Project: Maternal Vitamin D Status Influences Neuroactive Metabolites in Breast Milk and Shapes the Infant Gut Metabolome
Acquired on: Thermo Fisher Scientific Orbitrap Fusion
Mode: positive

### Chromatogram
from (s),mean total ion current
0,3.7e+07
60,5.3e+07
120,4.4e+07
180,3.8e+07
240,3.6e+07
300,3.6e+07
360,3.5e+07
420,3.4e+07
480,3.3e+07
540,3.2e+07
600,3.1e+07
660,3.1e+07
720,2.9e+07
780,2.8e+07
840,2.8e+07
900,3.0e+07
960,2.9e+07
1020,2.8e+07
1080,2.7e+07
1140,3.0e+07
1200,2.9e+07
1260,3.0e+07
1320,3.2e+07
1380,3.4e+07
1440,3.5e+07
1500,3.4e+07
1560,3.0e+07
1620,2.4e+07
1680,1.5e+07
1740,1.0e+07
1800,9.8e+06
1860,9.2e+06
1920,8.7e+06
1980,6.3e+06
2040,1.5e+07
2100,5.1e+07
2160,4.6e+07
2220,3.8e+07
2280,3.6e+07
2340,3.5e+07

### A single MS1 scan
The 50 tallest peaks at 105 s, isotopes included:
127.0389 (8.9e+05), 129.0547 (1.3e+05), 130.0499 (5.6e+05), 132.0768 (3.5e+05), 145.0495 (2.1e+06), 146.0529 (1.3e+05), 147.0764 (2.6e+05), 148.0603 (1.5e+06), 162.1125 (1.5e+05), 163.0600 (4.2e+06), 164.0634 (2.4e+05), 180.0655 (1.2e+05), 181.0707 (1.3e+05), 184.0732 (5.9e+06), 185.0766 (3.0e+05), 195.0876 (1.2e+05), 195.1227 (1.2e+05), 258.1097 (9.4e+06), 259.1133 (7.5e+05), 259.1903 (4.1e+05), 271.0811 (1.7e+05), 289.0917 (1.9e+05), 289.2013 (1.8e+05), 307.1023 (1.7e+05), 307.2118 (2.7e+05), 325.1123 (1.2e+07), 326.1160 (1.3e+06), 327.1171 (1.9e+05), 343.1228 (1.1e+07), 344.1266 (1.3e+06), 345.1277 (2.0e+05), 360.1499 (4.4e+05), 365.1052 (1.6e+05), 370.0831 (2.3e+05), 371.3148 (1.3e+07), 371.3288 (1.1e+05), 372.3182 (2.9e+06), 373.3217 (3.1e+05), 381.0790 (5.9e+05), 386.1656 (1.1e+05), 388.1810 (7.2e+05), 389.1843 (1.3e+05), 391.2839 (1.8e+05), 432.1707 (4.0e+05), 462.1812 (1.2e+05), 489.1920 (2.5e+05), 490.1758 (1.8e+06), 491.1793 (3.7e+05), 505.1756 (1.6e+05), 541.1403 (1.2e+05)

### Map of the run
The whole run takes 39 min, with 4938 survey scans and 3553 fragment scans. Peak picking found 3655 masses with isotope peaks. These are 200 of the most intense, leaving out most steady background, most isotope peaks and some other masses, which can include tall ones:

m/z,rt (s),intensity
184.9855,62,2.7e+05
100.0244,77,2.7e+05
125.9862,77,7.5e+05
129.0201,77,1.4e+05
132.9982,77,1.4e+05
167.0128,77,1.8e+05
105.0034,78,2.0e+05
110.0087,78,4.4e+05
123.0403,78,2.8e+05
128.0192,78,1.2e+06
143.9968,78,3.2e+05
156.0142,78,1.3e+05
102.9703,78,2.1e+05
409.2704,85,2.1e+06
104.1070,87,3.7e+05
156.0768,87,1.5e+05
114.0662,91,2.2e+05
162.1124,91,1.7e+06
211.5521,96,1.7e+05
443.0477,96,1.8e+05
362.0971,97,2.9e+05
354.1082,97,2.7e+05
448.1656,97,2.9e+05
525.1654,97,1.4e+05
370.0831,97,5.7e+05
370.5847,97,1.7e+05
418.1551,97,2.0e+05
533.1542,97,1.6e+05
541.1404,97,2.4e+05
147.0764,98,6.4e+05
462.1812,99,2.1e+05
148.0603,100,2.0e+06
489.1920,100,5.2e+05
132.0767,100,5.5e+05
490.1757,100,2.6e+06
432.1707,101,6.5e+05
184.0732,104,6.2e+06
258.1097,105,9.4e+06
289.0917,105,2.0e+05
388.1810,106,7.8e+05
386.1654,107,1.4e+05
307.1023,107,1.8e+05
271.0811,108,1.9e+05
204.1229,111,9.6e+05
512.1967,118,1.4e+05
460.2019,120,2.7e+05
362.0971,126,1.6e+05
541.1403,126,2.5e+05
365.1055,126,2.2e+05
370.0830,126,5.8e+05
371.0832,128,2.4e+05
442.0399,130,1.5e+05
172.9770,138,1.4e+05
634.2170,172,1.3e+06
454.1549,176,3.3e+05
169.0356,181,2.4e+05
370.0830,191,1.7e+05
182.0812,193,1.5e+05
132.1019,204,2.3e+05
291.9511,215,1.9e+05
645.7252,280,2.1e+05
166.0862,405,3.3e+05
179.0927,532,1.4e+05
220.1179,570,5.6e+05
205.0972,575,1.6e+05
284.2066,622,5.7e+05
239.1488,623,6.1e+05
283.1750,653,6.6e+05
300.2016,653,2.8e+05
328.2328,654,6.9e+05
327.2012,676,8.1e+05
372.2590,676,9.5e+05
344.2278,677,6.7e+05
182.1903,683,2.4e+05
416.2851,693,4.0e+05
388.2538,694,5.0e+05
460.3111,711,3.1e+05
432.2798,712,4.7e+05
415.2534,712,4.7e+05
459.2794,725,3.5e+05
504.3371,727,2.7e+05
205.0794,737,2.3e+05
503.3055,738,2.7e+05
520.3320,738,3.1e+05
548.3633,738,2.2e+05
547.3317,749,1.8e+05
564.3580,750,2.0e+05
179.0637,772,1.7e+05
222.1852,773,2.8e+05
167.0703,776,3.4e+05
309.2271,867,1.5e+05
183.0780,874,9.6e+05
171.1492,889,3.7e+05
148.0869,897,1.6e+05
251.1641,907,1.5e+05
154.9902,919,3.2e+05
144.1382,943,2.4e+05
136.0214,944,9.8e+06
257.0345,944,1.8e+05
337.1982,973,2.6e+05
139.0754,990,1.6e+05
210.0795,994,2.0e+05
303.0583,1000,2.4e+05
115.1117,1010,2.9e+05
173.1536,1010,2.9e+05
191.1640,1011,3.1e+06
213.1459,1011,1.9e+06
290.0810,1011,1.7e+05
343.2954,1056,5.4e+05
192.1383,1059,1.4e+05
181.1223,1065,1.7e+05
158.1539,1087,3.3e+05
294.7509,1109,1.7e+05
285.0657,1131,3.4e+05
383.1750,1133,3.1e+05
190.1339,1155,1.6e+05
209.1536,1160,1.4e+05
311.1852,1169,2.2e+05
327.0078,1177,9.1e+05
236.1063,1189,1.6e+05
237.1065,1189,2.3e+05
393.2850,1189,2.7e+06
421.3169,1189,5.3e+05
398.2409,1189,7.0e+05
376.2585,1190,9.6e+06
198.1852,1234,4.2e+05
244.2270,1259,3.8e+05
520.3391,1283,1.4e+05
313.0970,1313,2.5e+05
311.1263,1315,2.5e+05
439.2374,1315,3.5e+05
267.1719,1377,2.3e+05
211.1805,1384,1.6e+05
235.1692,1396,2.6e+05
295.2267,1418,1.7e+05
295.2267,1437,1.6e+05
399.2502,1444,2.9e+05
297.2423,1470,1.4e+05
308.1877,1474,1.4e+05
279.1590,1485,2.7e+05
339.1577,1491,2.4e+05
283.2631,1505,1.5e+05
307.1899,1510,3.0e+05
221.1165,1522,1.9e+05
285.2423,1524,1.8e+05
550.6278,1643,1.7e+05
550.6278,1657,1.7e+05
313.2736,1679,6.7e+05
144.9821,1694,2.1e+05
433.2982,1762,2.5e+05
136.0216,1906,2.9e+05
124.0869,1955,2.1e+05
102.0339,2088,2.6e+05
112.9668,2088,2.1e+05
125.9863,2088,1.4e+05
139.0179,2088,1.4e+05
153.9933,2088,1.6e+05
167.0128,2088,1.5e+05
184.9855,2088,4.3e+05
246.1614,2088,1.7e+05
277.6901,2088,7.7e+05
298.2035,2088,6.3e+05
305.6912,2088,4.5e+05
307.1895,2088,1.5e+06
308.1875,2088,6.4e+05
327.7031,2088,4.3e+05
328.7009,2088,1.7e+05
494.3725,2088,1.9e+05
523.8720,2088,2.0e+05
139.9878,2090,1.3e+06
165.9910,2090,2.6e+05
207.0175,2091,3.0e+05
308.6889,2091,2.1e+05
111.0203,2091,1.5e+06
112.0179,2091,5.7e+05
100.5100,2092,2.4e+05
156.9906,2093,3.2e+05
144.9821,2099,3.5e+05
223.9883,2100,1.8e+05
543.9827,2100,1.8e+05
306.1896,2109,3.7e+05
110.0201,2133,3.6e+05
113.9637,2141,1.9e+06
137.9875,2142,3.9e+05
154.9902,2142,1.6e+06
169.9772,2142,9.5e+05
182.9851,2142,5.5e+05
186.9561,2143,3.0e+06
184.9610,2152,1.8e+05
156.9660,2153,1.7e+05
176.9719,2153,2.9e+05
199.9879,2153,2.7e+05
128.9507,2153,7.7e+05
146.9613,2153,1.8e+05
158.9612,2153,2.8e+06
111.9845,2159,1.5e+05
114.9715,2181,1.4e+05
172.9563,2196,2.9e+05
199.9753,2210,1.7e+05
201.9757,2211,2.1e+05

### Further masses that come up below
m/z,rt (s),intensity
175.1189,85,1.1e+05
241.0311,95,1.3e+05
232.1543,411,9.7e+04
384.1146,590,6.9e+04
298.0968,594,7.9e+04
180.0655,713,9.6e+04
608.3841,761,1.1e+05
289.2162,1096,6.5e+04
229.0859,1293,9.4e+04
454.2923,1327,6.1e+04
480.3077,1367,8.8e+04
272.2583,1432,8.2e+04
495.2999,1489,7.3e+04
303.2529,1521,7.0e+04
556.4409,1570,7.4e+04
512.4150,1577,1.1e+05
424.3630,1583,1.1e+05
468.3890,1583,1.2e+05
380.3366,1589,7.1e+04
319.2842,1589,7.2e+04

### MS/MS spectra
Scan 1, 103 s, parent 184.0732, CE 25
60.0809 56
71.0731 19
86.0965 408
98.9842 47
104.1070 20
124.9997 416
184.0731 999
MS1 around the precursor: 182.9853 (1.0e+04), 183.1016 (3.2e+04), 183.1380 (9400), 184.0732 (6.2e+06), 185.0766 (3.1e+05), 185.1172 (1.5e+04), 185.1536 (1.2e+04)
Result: C5H15NO4P, seen as [M]+. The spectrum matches Phosphocholine, C[N+](C)(C)CCOP(=O)(O)O (MSI level 2). (Organonitrogen compounds).
Fragment ions: m/z 60.0809 C3H10N+ protonated trimethylamine; m/z 86.0965 C5H12N+ loss of H3PO4; m/z 98.9842 H4O4P+ loss of C5H11N; m/z 104.1070 C5H14NO+ choline; m/z 124.9997 C2H6O4P+ loss of C3H9N; m/z 184.0731 C5H15NO4P+ precursor

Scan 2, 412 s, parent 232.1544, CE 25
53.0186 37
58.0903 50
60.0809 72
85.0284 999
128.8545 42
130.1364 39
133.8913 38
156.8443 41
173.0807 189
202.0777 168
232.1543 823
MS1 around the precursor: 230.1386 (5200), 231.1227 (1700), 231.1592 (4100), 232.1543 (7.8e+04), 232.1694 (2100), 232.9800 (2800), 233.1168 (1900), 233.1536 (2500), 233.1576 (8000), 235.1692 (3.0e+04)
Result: Fragments are those of a acylcarnitine. Mass fits CAR 4:0, C11H21NO4, as [M+H]+.
Fragment ions: m/z 60.0809 C3H10N+; m/z 85.0284 C4H5O2+; m/z 173.0807 C8H13O4+ loss of C3H9N; m/z 232.1543 C11H22NO4+ precursor

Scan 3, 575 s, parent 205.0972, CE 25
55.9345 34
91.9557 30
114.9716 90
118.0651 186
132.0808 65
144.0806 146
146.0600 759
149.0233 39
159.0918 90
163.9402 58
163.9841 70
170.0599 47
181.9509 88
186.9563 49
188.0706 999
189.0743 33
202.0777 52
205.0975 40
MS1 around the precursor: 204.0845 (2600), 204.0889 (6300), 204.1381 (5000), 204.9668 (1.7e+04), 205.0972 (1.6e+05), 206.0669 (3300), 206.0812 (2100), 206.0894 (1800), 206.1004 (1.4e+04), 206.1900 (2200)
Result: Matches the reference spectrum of Tryptophan. Formula C11H12N2O2, ion [M+H]+, structure NC(Cc1c[nH]c2ccccc12)C(=O)O. Ambiguous: O=C(O)CNCc1c[nH]c2ccccc12 fits too. Compound class: Organoheterocyclic compounds / Indoles and derivatives.
Fragment ions: m/z 118.0651 C8H8N+ loss of C3H5NO2; m/z 132.0808 C9H10N+ loss of C2H3NO2; m/z 144.0806 C10H10N+ loss of CH3NO2; m/z 146.0600 C9H8NO+ loss of C2H5NO; m/z 159.0918 C10H11N2+ loss of CH2O2; m/z 170.0599 C11H8NO+ loss of H2O + NH3; m/z 188.0706 C11H10NO2+ loss of NH3; m/z 205.0975 C11H13N2O2+ precursor

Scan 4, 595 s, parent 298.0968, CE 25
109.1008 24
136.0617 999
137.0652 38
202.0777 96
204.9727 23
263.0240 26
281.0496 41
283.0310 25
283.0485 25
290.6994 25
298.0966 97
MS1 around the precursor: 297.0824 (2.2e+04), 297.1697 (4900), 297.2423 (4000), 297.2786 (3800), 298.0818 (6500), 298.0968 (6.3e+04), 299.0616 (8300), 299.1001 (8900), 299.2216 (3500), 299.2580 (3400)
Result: [M+H]+ of C11H15N5O3S; best candidate, uncertain: 5'-methylthioadenosine, CSCC1OC(n2cnc3c(N)ncnc32)C(O)C1O. Confidence 0.52.
Chance of each structure for C11H15N5O3S [M+H]+: 5'-methylthioadenosine, CSCC1OC(n2cnc3c(N)ncnc32)C(O)C1O: 0.52; CSC1C(O)C(CO)OC1n1cnc2c(N)ncnc21: 0.03; not listed: 0.45
Fragment ions: m/z 136.0617 C5H6N5+; m/z 298.0966 C11H16N5O3S+ precursor

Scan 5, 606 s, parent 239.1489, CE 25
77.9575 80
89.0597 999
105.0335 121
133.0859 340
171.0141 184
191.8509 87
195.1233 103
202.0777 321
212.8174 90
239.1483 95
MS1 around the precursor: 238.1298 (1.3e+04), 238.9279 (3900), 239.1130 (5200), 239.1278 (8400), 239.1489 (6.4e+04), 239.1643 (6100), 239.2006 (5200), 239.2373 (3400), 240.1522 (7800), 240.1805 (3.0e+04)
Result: Likely pentaethylene glycol, OCCOCCOCCOCCOCCO (C10H22O6, [M+H]+). Confidence 0.77.
Chance of each structure for C10H22O6 [M+H]+: pentaethylene glycol, OCCOCCOCCOCCOCCO: 0.77; not listed: 0.23
Fragment ions: m/z 89.0597 C4H9O2+; m/z 105.0335 C7H5O+; m/z 133.0859 C6H13O3+; m/z 195.1233 C8H19O5+ loss of C2H4O; m/z 239.1483 C10H23O6+ precursor

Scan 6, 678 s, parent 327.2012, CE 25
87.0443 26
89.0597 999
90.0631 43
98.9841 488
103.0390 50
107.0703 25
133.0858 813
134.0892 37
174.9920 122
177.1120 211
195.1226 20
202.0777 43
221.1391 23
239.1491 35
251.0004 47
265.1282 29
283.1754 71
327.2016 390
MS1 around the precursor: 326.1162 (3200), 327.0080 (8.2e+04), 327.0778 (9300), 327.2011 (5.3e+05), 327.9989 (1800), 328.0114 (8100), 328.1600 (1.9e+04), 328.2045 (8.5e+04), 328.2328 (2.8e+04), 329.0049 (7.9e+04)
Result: C14H30O8, seen as [M+H]+; assigned to heptaethylene glycol, OCCOCCOCCOCCOCCOCCOCCO. Confidence 0.95. Class: Organooxygen compounds.
Chance of each structure for C14H30O8 [M+H]+: heptaethylene glycol, OCCOCCOCCOCCOCCOCCOCCO: 0.95; not listed: 0.05
Fragment ions: m/z 89.0597 C4H9O2+; m/z 103.0390 C4H7O3+; m/z 133.0858 C6H13O3+; m/z 177.1120 C8H17O4+; m/z 283.1754 C12H27O7+ loss of C2H4O; m/z 327.2016 C14H31O8+ precursor

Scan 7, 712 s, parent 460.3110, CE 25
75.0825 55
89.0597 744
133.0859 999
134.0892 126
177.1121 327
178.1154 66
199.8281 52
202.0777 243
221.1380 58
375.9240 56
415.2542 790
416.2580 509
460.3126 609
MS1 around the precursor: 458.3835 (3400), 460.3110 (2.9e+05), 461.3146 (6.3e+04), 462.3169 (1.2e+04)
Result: [M+NH4]+ of C20H42O10; best candidate, uncertain: PEG-10EO, CCOCCOCCOCCOCCOCCOCCOCCOCCOCCO. Confidence 0.52. Class: Organooxygen compounds.
Chance of each structure for C20H42O10 [M+NH4]+: PEG-10EO, CCOCCOCCOCCOCCOCCOCCOCCOCCOCCO: 0.52; not listed: 0.48
Fragment ions: m/z 89.0597 C4H9O2+; m/z 133.0859 C6H13O3+; m/z 177.1121 C8H17O4+; m/z 221.1380 C10H21O5+; m/z 415.2542 C18H39O10+ loss of C2H7N; m/z 460.3126 C20H46NO10+ precursor

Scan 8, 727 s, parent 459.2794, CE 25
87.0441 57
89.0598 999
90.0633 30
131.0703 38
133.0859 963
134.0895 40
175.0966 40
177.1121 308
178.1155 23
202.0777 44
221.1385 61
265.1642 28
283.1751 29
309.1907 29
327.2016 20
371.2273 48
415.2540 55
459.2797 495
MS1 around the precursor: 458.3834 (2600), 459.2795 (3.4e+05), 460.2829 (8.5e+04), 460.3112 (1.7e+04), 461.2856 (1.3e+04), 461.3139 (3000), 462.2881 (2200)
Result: [M+H]+ of C20H42O11. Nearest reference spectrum decaethylene glycol, C(COCCOCCOCCOCCOCCO)OCCOCCOCCOCCO; the fit is partial, so an isomer is as likely. Compound class: Organooxygen compounds.
Fragment ions: m/z 87.0441 C4H7O2+; m/z 89.0598 C4H9O2+; m/z 131.0703 C6H11O3+; m/z 133.0859 C6H13O3+; m/z 175.0966 C8H15O4+; m/z 177.1121 C8H17O4+; m/z 221.1385 C10H21O5+; m/z 265.1642 C12H25O6+; m/z 283.1751 C12H27O7+; m/z 309.1907 C14H29O7+; m/z 327.2016 C14H31O8+; m/z 371.2273 C16H35O9+ loss of C4H8O2; m/z 415.2540 C18H39O10+ loss of C2H4O; m/z 459.2797 C20H43O11+ precursor

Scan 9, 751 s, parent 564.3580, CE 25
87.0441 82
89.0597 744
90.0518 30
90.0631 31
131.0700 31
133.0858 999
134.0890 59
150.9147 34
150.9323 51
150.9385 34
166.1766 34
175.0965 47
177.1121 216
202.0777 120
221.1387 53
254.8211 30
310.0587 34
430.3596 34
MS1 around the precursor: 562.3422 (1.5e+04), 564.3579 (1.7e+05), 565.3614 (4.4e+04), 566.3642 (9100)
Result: Formula C24H50O13, ion [M+NH4]+. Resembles dodecaethylene glycol (OCCOCCOCCOCCOCCOCCOCCOCCOCCOCCOCCOCCO) but not peak for peak; possibly an isomer. Class: Organic oxygen compounds / Organooxygen compounds.
Fragment ions: m/z 87.0441 C4H7O2+; m/z 89.0597 C4H9O2+; m/z 131.0700 C6H11O3+; m/z 133.0858 C6H13O3+; m/z 175.0965 C8H15O4+; m/z 177.1121 C8H17O4+; m/z 221.1387 C10H21O5+

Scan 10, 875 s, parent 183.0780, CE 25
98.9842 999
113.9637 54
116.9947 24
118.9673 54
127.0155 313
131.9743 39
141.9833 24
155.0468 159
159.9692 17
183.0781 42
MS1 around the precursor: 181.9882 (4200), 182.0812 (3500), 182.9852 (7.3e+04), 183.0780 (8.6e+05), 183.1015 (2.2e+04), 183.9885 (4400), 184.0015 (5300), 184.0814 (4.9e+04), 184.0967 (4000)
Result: C6H15O4P, seen as [M+H]+; assigned to Triethyl phosphate, CCOP(=O)(OCC)OCC. Confidence 0.97. Class: Organic phosphoric acids and derivatives.
Chance of each structure for C6H15O4P [M+H]+: Triethyl phosphate, CCOP(=O)(OCC)OCC: 0.97; not listed: 0.03
Fragment ions: m/z 98.9842 H4O4P+ loss of C6H12; m/z 127.0155 C2H8O4P+ loss of C4H8; m/z 155.0468 C4H12O4P+ loss of C2H4; m/z 183.0781 C6H16O4P+ precursor

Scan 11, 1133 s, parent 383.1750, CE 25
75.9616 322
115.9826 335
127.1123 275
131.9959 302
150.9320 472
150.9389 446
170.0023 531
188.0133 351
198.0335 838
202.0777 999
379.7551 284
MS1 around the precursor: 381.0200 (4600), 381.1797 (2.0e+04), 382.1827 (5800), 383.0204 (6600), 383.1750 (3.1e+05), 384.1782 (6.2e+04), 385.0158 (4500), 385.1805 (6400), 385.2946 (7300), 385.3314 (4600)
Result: [M+H]+ of C25H22N2O2; best candidate, uncertain: Talnetant, CCC(NC(=O)c1c(O)c(-c2ccccc2)nc2ccccc12)c1ccccc1.

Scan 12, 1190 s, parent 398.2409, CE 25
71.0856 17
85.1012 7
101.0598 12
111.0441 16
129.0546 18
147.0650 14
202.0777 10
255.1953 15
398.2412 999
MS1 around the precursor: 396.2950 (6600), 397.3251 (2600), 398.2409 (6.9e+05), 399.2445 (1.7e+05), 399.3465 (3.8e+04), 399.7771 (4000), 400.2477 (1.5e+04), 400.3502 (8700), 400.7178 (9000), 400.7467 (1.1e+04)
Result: Likely CC(C)(C)C(=O)Nc1cc(NC(=O)C(C)(C)C)cc(NC(=O)C(C)(C)C)c1 (C21H33N3O3, [M+Na]+). Another ion of the same compound would help confirm this. Confidence 0.72.
Fragment ions: m/z 71.0856 C5H11+; m/z 85.1012 C6H13+; m/z 101.0598 C5H9O2+; m/z 111.0441 C6H7O2+; m/z 129.0546 C6H9O3+; m/z 255.1953 C15H27O3+; m/z 398.2412 C21H33N3NaO3+ precursor

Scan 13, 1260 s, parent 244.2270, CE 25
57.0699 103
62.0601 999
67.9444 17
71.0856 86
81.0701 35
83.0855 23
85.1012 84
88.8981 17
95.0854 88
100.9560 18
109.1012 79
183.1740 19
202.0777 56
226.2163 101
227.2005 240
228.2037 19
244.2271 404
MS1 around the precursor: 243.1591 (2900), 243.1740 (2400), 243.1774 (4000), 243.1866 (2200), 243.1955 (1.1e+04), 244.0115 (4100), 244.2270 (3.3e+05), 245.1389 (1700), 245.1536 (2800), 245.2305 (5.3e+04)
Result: Putatively N-lauroylethanolamine (C14H29NO2, [M+H]+): CCCCCCCCCCCC(=O)NCCO Lipid shorthand: NAE 12:0. Branching and double-bond position are not determined by this spectrum. Compound class: Organic nitrogen compounds > Organonitrogen compounds.
Fragment ions: m/z 57.0699 C4H9+; m/z 62.0601 C2H8NO+; m/z 71.0856 C5H11+; m/z 81.0701 C6H9+; m/z 95.0854 C7H11+; m/z 109.1012 C8H13+; m/z 183.1740 C12H23O+ loss of C2H7NO; m/z 226.2163 C14H28NO+ loss of H2O; m/z 227.2005 C14H27O2+ loss of NH3; m/z 244.2271 C14H30NO2+ precursor

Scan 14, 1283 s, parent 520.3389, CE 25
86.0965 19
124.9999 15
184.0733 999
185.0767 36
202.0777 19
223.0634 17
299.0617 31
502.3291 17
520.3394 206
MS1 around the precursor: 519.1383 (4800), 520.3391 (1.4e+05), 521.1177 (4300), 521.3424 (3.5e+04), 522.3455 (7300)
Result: Likely the lipid LPC 18:2 (C26H50NO7P, [M+H]+). Confidence 0.84.
Fragment ions: m/z 184.0733 C5H15NO4P+; m/z 520.3394 C26H51NO7P+ precursor

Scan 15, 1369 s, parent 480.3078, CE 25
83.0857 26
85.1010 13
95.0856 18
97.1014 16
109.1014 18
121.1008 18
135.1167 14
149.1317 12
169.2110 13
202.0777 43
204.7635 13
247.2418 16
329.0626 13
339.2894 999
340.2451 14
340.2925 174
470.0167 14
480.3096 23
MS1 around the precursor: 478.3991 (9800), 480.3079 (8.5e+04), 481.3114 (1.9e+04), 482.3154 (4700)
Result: LPE 18:1, C23H46NO7P, [M+H]+; lysophosphatidylethanolamine by its class-specific fragments.
Fragment ions: m/z 339.2894 C21H39O3+; m/z 480.3096 C23H47NO7P+ precursor

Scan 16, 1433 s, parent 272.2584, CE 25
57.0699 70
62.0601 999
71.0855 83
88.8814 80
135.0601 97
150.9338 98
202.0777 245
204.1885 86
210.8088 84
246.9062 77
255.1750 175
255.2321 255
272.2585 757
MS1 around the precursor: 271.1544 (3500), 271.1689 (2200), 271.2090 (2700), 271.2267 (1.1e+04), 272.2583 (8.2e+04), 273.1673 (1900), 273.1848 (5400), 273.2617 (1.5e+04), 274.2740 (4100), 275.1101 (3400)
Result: N-acylethanolamine; NAE 14:0; C16H33NO2; [M+H]+.
Fragment ions: m/z 57.0699 C4H9+; m/z 62.0601 C2H8NO+; m/z 71.0855 C5H11+; m/z 255.2321 C16H31O2+ loss of NH3; m/z 272.2585 C16H34NO2+ precursor

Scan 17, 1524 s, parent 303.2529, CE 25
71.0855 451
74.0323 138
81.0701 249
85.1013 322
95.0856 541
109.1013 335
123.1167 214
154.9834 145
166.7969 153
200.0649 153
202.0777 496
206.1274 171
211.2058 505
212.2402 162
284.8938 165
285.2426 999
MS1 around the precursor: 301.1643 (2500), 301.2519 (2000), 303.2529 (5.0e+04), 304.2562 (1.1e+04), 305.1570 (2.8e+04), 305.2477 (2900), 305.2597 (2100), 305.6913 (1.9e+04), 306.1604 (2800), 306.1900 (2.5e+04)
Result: Tentatively the lipid MG 14:0 (C17H34O4, [M+H]+). Confidence 0.51.
Fragment ions: m/z 71.0855 C5H11+; m/z 81.0701 C6H9+; m/z 85.1013 C6H13+; m/z 95.0856 C7H11+; m/z 109.1013 C8H13+; m/z 123.1167 C9H15+; m/z 211.2058 C14H27O+ loss of C3H8O3; m/z 285.2426 C17H33O3+ loss of H2O

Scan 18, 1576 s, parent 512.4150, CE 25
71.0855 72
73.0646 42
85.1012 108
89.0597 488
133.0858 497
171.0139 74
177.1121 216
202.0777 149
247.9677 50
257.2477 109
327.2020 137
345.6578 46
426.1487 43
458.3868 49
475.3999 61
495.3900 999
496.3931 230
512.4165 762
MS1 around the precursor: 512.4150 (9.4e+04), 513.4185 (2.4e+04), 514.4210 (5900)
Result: Tentatively Dodecylheptaglycol, CCCCCCCCCCCCOCCOCCOCCOCCOCCOCCOCCO or a related isomer (C26H54O8, [M+NH4]+). Confidence 0.52. Class: Organooxygen compounds.
Chance of each structure for C26H54O8 [M+NH4]+: Dodecylheptaglycol, CCCCCCCCCCCCOCCOCCOCCOCCOCCOCCOCCO: 0.39; not listed: 0.61
Fragment ions: m/z 71.0855 C5H11+; m/z 73.0646 C4H9O+; m/z 85.1012 C6H13+; m/z 89.0597 C4H9O2+; m/z 133.0858 C6H13O3+; m/z 177.1121 C8H17O4+; m/z 257.2477 C16H33O2+; m/z 327.2020 C14H31O8+; m/z 495.3900 C26H55O8+ loss of NH3; m/z 512.4165 C26H58NO8+ precursor

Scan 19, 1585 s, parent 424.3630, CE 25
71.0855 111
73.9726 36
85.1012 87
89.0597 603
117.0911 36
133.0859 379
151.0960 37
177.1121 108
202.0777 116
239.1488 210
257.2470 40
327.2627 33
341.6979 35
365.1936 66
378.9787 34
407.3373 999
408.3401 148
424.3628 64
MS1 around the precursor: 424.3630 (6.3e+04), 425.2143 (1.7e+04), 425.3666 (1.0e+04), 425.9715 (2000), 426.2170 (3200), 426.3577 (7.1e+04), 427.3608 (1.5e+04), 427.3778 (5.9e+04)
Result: Likely Laureth-5, CCCCCCCCCCCCOCCOCCOCCOCCOCCO or a close isomer (C22H46O6, [M+NH4]+). Confidence 0.72. Class: Organooxygen compounds.
Fragment ions: m/z 71.0855 C5H11+; m/z 85.1012 C6H13+; m/z 239.1488 C10H23O6+; m/z 407.3373 C22H47O6+ loss of NH3; m/z 424.3628 C22H50NO6+ precursor

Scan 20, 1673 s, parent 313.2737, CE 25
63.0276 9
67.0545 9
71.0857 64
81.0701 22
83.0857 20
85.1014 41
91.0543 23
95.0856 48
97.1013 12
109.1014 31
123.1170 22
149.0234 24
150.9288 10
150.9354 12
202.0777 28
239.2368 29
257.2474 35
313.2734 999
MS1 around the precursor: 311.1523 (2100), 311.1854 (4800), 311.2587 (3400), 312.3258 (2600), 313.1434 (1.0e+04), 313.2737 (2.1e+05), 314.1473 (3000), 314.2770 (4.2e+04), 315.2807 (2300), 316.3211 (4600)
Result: Likely the lipid MG 16:0 (C19H38O4, [M+H-H2O]+). Confidence 0.76.
Fragment ions: m/z 67.0545 C5H7+; m/z 71.0857 C5H11+; m/z 81.0701 C6H9+; m/z 83.0857 C6H11+; m/z 85.1014 C6H13+; m/z 91.0543 C7H7+; m/z 95.0856 C7H11+; m/z 97.1013 C7H13+; m/z 109.1014 C8H13+; m/z 123.1170 C9H15+; m/z 239.2368 C16H31O+ loss of C3H6O2; m/z 257.2474 C16H33O2+ loss of C3H4O; m/z 313.2734 C19H37O3+ precursor

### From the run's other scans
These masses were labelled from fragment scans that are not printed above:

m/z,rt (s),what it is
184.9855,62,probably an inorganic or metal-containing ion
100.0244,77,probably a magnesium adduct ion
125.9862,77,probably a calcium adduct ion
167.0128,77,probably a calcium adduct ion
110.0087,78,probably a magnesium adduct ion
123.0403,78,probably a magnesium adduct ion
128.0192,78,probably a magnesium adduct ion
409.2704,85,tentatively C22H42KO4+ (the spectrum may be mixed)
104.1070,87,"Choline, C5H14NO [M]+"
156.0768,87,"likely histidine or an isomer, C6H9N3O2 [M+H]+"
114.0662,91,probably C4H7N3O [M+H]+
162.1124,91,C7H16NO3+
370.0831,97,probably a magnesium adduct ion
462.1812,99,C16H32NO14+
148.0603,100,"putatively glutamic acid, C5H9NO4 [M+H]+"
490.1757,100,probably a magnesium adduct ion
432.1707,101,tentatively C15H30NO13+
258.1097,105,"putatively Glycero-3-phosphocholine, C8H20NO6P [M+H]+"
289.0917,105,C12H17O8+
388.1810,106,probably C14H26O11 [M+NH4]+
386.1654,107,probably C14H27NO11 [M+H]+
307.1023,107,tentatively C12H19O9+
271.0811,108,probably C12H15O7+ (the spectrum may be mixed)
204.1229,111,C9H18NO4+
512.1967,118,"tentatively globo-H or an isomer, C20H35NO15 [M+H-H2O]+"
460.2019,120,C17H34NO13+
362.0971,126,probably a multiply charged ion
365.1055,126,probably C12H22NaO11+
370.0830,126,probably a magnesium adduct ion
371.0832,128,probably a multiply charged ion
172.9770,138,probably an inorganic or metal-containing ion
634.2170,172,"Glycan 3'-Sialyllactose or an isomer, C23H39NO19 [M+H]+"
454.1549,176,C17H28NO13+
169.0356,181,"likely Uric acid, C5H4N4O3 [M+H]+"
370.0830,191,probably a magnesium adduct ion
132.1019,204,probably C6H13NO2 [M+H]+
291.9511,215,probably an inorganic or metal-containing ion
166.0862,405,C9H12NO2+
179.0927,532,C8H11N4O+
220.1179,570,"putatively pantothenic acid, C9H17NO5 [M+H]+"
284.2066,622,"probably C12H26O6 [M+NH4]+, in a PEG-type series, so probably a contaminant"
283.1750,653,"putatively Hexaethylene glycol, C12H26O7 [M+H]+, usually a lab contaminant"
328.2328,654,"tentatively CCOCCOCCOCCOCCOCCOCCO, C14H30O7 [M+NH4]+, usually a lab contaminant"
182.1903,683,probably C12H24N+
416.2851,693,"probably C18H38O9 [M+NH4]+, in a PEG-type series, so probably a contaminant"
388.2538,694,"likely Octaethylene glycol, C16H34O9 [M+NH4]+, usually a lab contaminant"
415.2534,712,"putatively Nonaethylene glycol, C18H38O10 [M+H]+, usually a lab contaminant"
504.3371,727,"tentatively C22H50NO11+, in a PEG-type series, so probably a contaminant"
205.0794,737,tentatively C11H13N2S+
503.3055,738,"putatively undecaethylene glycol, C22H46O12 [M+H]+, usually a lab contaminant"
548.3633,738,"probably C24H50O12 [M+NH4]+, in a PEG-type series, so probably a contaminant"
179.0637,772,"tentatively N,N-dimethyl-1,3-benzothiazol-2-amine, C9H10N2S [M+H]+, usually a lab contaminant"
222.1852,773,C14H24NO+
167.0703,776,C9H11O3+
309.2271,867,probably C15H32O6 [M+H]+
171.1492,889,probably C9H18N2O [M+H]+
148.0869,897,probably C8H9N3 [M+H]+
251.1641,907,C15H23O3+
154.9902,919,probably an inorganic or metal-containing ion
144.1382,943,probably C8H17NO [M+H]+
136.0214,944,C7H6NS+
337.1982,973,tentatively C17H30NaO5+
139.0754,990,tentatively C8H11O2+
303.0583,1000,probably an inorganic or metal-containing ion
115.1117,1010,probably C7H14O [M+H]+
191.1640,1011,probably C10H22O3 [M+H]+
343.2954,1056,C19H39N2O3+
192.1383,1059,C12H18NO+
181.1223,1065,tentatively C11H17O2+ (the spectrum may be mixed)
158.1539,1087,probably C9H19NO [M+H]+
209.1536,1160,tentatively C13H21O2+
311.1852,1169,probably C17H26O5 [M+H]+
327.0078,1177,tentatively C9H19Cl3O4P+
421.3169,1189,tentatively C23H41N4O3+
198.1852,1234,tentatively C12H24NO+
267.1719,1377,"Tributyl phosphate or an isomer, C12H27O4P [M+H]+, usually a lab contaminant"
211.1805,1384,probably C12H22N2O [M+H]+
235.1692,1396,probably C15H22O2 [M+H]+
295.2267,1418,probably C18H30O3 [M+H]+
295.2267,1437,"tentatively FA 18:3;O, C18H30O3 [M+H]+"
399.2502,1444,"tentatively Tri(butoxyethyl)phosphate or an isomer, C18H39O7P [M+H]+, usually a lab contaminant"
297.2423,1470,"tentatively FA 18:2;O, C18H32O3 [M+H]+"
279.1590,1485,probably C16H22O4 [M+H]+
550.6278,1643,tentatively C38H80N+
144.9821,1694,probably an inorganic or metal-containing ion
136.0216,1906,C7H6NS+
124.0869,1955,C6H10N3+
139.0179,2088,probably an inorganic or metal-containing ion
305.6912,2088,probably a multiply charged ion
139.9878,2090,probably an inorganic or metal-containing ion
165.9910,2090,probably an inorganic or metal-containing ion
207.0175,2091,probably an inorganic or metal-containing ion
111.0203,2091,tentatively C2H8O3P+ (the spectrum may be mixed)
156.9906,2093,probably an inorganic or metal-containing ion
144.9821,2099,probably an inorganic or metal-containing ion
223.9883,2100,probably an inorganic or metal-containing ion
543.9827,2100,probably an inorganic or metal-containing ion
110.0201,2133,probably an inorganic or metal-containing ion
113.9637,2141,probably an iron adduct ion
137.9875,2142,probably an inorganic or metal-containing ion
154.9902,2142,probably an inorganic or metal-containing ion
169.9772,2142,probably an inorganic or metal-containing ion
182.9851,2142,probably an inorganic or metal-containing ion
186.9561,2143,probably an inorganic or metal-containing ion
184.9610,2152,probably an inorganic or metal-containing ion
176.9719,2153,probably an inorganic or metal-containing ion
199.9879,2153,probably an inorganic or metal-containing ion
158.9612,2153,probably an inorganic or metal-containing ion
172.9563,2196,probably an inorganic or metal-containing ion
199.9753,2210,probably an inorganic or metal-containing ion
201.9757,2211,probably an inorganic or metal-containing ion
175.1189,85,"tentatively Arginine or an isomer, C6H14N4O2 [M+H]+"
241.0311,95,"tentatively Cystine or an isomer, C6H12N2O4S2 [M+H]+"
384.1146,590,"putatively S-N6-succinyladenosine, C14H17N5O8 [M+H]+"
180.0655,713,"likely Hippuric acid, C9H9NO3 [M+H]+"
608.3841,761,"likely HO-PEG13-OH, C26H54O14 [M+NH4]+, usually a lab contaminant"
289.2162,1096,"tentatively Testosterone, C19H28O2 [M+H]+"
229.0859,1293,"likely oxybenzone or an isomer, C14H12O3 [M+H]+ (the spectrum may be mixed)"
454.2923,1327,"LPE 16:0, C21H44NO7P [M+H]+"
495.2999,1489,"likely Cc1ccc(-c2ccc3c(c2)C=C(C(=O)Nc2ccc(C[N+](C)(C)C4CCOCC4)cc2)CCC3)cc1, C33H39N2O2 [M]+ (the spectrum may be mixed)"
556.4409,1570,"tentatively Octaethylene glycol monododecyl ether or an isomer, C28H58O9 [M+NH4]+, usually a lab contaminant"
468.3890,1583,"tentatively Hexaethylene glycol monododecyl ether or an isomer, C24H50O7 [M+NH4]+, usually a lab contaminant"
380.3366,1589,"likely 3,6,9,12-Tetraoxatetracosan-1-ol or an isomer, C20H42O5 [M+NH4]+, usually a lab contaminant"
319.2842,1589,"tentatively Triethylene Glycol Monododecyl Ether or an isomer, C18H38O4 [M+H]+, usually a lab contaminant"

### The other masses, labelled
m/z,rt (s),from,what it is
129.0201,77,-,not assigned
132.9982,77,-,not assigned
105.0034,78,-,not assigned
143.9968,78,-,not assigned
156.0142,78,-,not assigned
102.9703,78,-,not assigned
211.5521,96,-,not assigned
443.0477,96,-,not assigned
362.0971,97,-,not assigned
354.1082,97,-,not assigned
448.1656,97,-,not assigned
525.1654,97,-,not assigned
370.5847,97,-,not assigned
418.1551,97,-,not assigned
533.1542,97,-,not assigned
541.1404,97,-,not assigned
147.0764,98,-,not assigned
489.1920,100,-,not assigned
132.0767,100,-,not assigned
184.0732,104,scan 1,"putatively Phosphocholine, C5H15NO4P [M]+"
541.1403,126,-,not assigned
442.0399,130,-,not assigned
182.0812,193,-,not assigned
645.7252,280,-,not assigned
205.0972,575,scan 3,"putatively Tryptophan or an isomer, C11H12N2O2 [M+H]+"
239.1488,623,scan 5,"likely pentaethylene glycol, C10H22O6 [M+H]+, usually a lab contaminant"
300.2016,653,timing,"probably [M+NH4]+ of the molecule that gives 283.1750 (putatively Hexaethylene glycol), usually a lab contaminant"
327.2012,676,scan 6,"heptaethylene glycol, C14H30O8 [M+H]+, usually a lab contaminant"
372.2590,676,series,"likely a PEG-type polymer or detergent, one of a series 44.026 Da apart in neutral mass"
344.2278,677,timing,"probably [M+NH4]+ of the molecule that gives 327.2012 (heptaethylene glycol), usually a lab contaminant"
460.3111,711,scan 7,"tentatively PEG-10EO, C20H42O10 [M+NH4]+, usually a lab contaminant"
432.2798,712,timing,"probably [M+NH4]+ of the molecule that gives 415.2534 (putatively Nonaethylene glycol), usually a lab contaminant"
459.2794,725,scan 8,"tentatively decaethylene glycol or an isomer, C20H42O11 [M+H]+, usually a lab contaminant"
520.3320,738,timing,"probably [M+NH4]+ of the molecule that gives 503.3055 (putatively undecaethylene glycol), usually a lab contaminant"
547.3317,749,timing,"probably [M+H]+ of the molecule that gives 564.3580 (tentatively dodecaethylene glycol or an isomer), usually a lab contaminant"
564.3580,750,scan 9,"tentatively dodecaethylene glycol or an isomer, C24H50O13 [M+NH4]+, usually a lab contaminant"
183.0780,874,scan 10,"Triethyl phosphate, C6H15O4P [M+H]+, usually a lab contaminant"
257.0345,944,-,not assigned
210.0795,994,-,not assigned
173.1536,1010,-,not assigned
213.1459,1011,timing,probably [M+Na]+ of the molecule that gives 191.1640 (C10H22O3)
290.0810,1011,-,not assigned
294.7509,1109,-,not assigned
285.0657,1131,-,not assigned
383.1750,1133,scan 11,"tentatively Talnetant, C25H22N2O2 [M+H]+"
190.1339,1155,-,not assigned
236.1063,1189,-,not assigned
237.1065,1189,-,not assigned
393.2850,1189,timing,"probably [M+NH4]+ of the molecule that gives 398.2409 (C21H33N3O3), usually a lab contaminant"
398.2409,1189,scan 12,"likely CC(C)(C)C(=O)Nc1cc(NC(=O)C(C)(C)C)cc(NC(=O)C(C)(C)C)c1, C21H33N3O3 [M+Na]+, usually a lab contaminant"
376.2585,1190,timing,"probably [M+H]+ of the molecule that gives 398.2409 (C21H33N3O3), usually a lab contaminant"
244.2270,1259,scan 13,"putatively N-lauroylethanolamine or an isomer, C14H29NO2 [M+H]+"
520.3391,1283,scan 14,"likely LPC 18:2, C26H50NO7P [M+H]+"
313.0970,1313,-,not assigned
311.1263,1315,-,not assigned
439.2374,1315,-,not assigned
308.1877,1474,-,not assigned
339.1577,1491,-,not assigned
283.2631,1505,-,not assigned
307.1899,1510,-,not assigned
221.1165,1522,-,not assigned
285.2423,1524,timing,probably [M+H-H2O]+ of the molecule that gives 303.2529 (tentatively MG 14:0)
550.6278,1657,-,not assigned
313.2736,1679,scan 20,"likely MG 16:0, C19H38O4 [M+H-H2O]+"
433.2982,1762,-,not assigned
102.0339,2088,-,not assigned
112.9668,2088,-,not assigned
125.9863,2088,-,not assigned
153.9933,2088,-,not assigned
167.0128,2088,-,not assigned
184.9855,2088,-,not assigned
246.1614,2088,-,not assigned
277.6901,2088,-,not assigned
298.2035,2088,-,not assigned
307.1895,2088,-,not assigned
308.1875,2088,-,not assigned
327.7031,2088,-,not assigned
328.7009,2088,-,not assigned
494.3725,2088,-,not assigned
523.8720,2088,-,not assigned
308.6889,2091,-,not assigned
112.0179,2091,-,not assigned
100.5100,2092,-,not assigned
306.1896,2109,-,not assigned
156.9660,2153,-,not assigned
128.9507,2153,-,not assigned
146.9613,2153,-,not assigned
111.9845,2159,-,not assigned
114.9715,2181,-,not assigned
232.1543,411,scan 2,"CAR 4:0, C11H21NO4 [M+H]+"
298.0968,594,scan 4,"tentatively 5'-methylthioadenosine, C11H15N5O3S [M+H]+"
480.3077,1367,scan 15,"LPE 18:1, C23H46NO7P [M+H]+"
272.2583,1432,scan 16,"NAE 14:0, C16H33NO2 [M+H]+"
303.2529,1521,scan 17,"tentatively MG 14:0, C17H34O4 [M+H]+"
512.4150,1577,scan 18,"tentatively Dodecylheptaglycol or an isomer, C26H54O8 [M+NH4]+, usually a lab contaminant"
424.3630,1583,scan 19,"likely Laureth-5 or an isomer, C22H46O6 [M+NH4]+, usually a lab contaminant"

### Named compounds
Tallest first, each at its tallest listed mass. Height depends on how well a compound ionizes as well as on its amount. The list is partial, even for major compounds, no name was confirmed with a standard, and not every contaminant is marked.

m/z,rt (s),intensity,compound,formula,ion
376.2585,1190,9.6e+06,"likely CC(C)(C)C(=O)Nc1cc(NC(=O)C(C)(C)C)cc(NC(=O)C(C)(C)C)c1, usually a lab contaminant",C21H33N3O3,probably [M+H]+
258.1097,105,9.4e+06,putatively Glycero-3-phosphocholine,C8H20NO6P,[M+H]+
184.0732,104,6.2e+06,putatively Phosphocholine,C5H15NO4P,[M]+
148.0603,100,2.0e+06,putatively glutamic acid,C5H9NO4,[M+H]+
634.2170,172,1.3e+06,Glycan 3'-Sialyllactose or an isomer,C23H39NO19,[M+H]+
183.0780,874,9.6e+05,"Triethyl phosphate, usually a lab contaminant",C6H15O4P,[M+H]+
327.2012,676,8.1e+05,"heptaethylene glycol, usually a lab contaminant",C14H30O8,[M+H]+
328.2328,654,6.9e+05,"tentatively CCOCCOCCOCCOCCOCCOCCO, usually a lab contaminant",C14H30O7,[M+NH4]+
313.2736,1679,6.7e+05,likely MG 16:0,C19H38O4,[M+H-H2O]+
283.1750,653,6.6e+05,"putatively Hexaethylene glycol, usually a lab contaminant",C12H26O7,[M+H]+
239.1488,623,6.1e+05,"likely pentaethylene glycol, usually a lab contaminant",C10H22O6,[M+H]+
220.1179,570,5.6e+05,putatively pantothenic acid,C9H17NO5,[M+H]+
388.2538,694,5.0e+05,"likely Octaethylene glycol, usually a lab contaminant",C16H34O9,[M+NH4]+
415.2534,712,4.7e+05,"putatively Nonaethylene glycol, usually a lab contaminant",C18H38O10,[M+H]+
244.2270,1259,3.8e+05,putatively N-lauroylethanolamine or an isomer,C14H29NO2,[M+H]+
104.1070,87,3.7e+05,Choline,C5H14NO,[M]+
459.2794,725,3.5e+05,"tentatively decaethylene glycol or an isomer, usually a lab contaminant",C20H42O11,[M+H]+
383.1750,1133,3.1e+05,tentatively Talnetant,C25H22N2O2,[M+H]+
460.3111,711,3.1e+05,"tentatively PEG-10EO, usually a lab contaminant",C20H42O10,[M+NH4]+
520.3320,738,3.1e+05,"putatively undecaethylene glycol, usually a lab contaminant",C22H46O12,probably [M+NH4]+
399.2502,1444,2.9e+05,"tentatively Tri(butoxyethyl)phosphate or an isomer, usually a lab contaminant",C18H39O7P,[M+H]+
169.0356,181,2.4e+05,likely Uric acid,C5H4N4O3,[M+H]+
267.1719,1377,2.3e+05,"Tributyl phosphate or an isomer, usually a lab contaminant",C12H27O4P,[M+H]+
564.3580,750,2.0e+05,"tentatively dodecaethylene glycol or an isomer, usually a lab contaminant",C24H50O13,[M+NH4]+
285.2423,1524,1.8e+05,tentatively MG 14:0,C17H34O4,probably [M+H-H2O]+
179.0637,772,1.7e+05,"tentatively N,N-dimethyl-1,3-benzothiazol-2-amine, usually a lab contaminant",C9H10N2S,[M+H]+
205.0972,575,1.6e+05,putatively Tryptophan or an isomer,C11H12N2O2,[M+H]+
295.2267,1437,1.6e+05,tentatively FA 18:3;O,C18H30O3,[M+H]+
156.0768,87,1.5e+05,likely histidine or an isomer,C6H9N3O2,[M+H]+
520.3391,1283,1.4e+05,likely LPC 18:2,C26H50NO7P,[M+H]+
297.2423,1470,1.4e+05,tentatively FA 18:2;O,C18H32O3,[M+H]+
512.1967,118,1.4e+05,tentatively globo-H or an isomer,C20H35NO15,[M+H-H2O]+
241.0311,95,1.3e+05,tentatively Cystine or an isomer,C6H12N2O4S2,[M+H]+
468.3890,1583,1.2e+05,"tentatively Hexaethylene glycol monododecyl ether or an isomer, usually a lab contaminant",C24H50O7,[M+NH4]+
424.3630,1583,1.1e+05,"likely Laureth-5 or an isomer, usually a lab contaminant",C22H46O6,[M+NH4]+
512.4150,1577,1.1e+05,"tentatively Dodecylheptaglycol or an isomer, usually a lab contaminant",C26H54O8,[M+NH4]+
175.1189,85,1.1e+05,tentatively Arginine or an isomer,C6H14N4O2,[M+H]+
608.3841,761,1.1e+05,"likely HO-PEG13-OH, usually a lab contaminant",C26H54O14,[M+NH4]+
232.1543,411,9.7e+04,CAR 4:0,C11H21NO4,[M+H]+
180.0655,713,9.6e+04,likely Hippuric acid,C9H9NO3,[M+H]+
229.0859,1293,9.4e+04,likely oxybenzone or an isomer (the spectrum may be mixed),C14H12O3,[M+H]+
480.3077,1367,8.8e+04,LPE 18:1,C23H46NO7P,[M+H]+
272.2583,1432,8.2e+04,NAE 14:0,C16H33NO2,[M+H]+
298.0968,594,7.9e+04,tentatively 5'-methylthioadenosine,C11H15N5O3S,[M+H]+
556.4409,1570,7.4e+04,"tentatively Octaethylene glycol monododecyl ether or an isomer, usually a lab contaminant",C28H58O9,[M+NH4]+
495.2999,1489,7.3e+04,likely Cc1ccc(-c2ccc3c(c2)C=C(C(=O)Nc2ccc(C[N+](C)(C)C4CCOCC4)cc2)CCC3)cc1 (the spectrum may be mixed),C33H39N2O2,[M]+
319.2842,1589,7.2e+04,"tentatively Triethylene Glycol Monododecyl Ether or an isomer, usually a lab contaminant",C18H38O4,[M+H]+
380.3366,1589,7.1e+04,"likely 3,6,9,12-Tetraoxatetracosan-1-ol or an isomer, usually a lab contaminant",C20H42O5,[M+NH4]+
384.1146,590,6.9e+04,putatively S-N6-succinyladenosine,C14H17N5O8,[M+H]+
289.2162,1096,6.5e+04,tentatively Testosterone,C19H28O2,[M+H]+
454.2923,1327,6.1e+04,LPE 16:0,C21H44NO7P,[M+H]+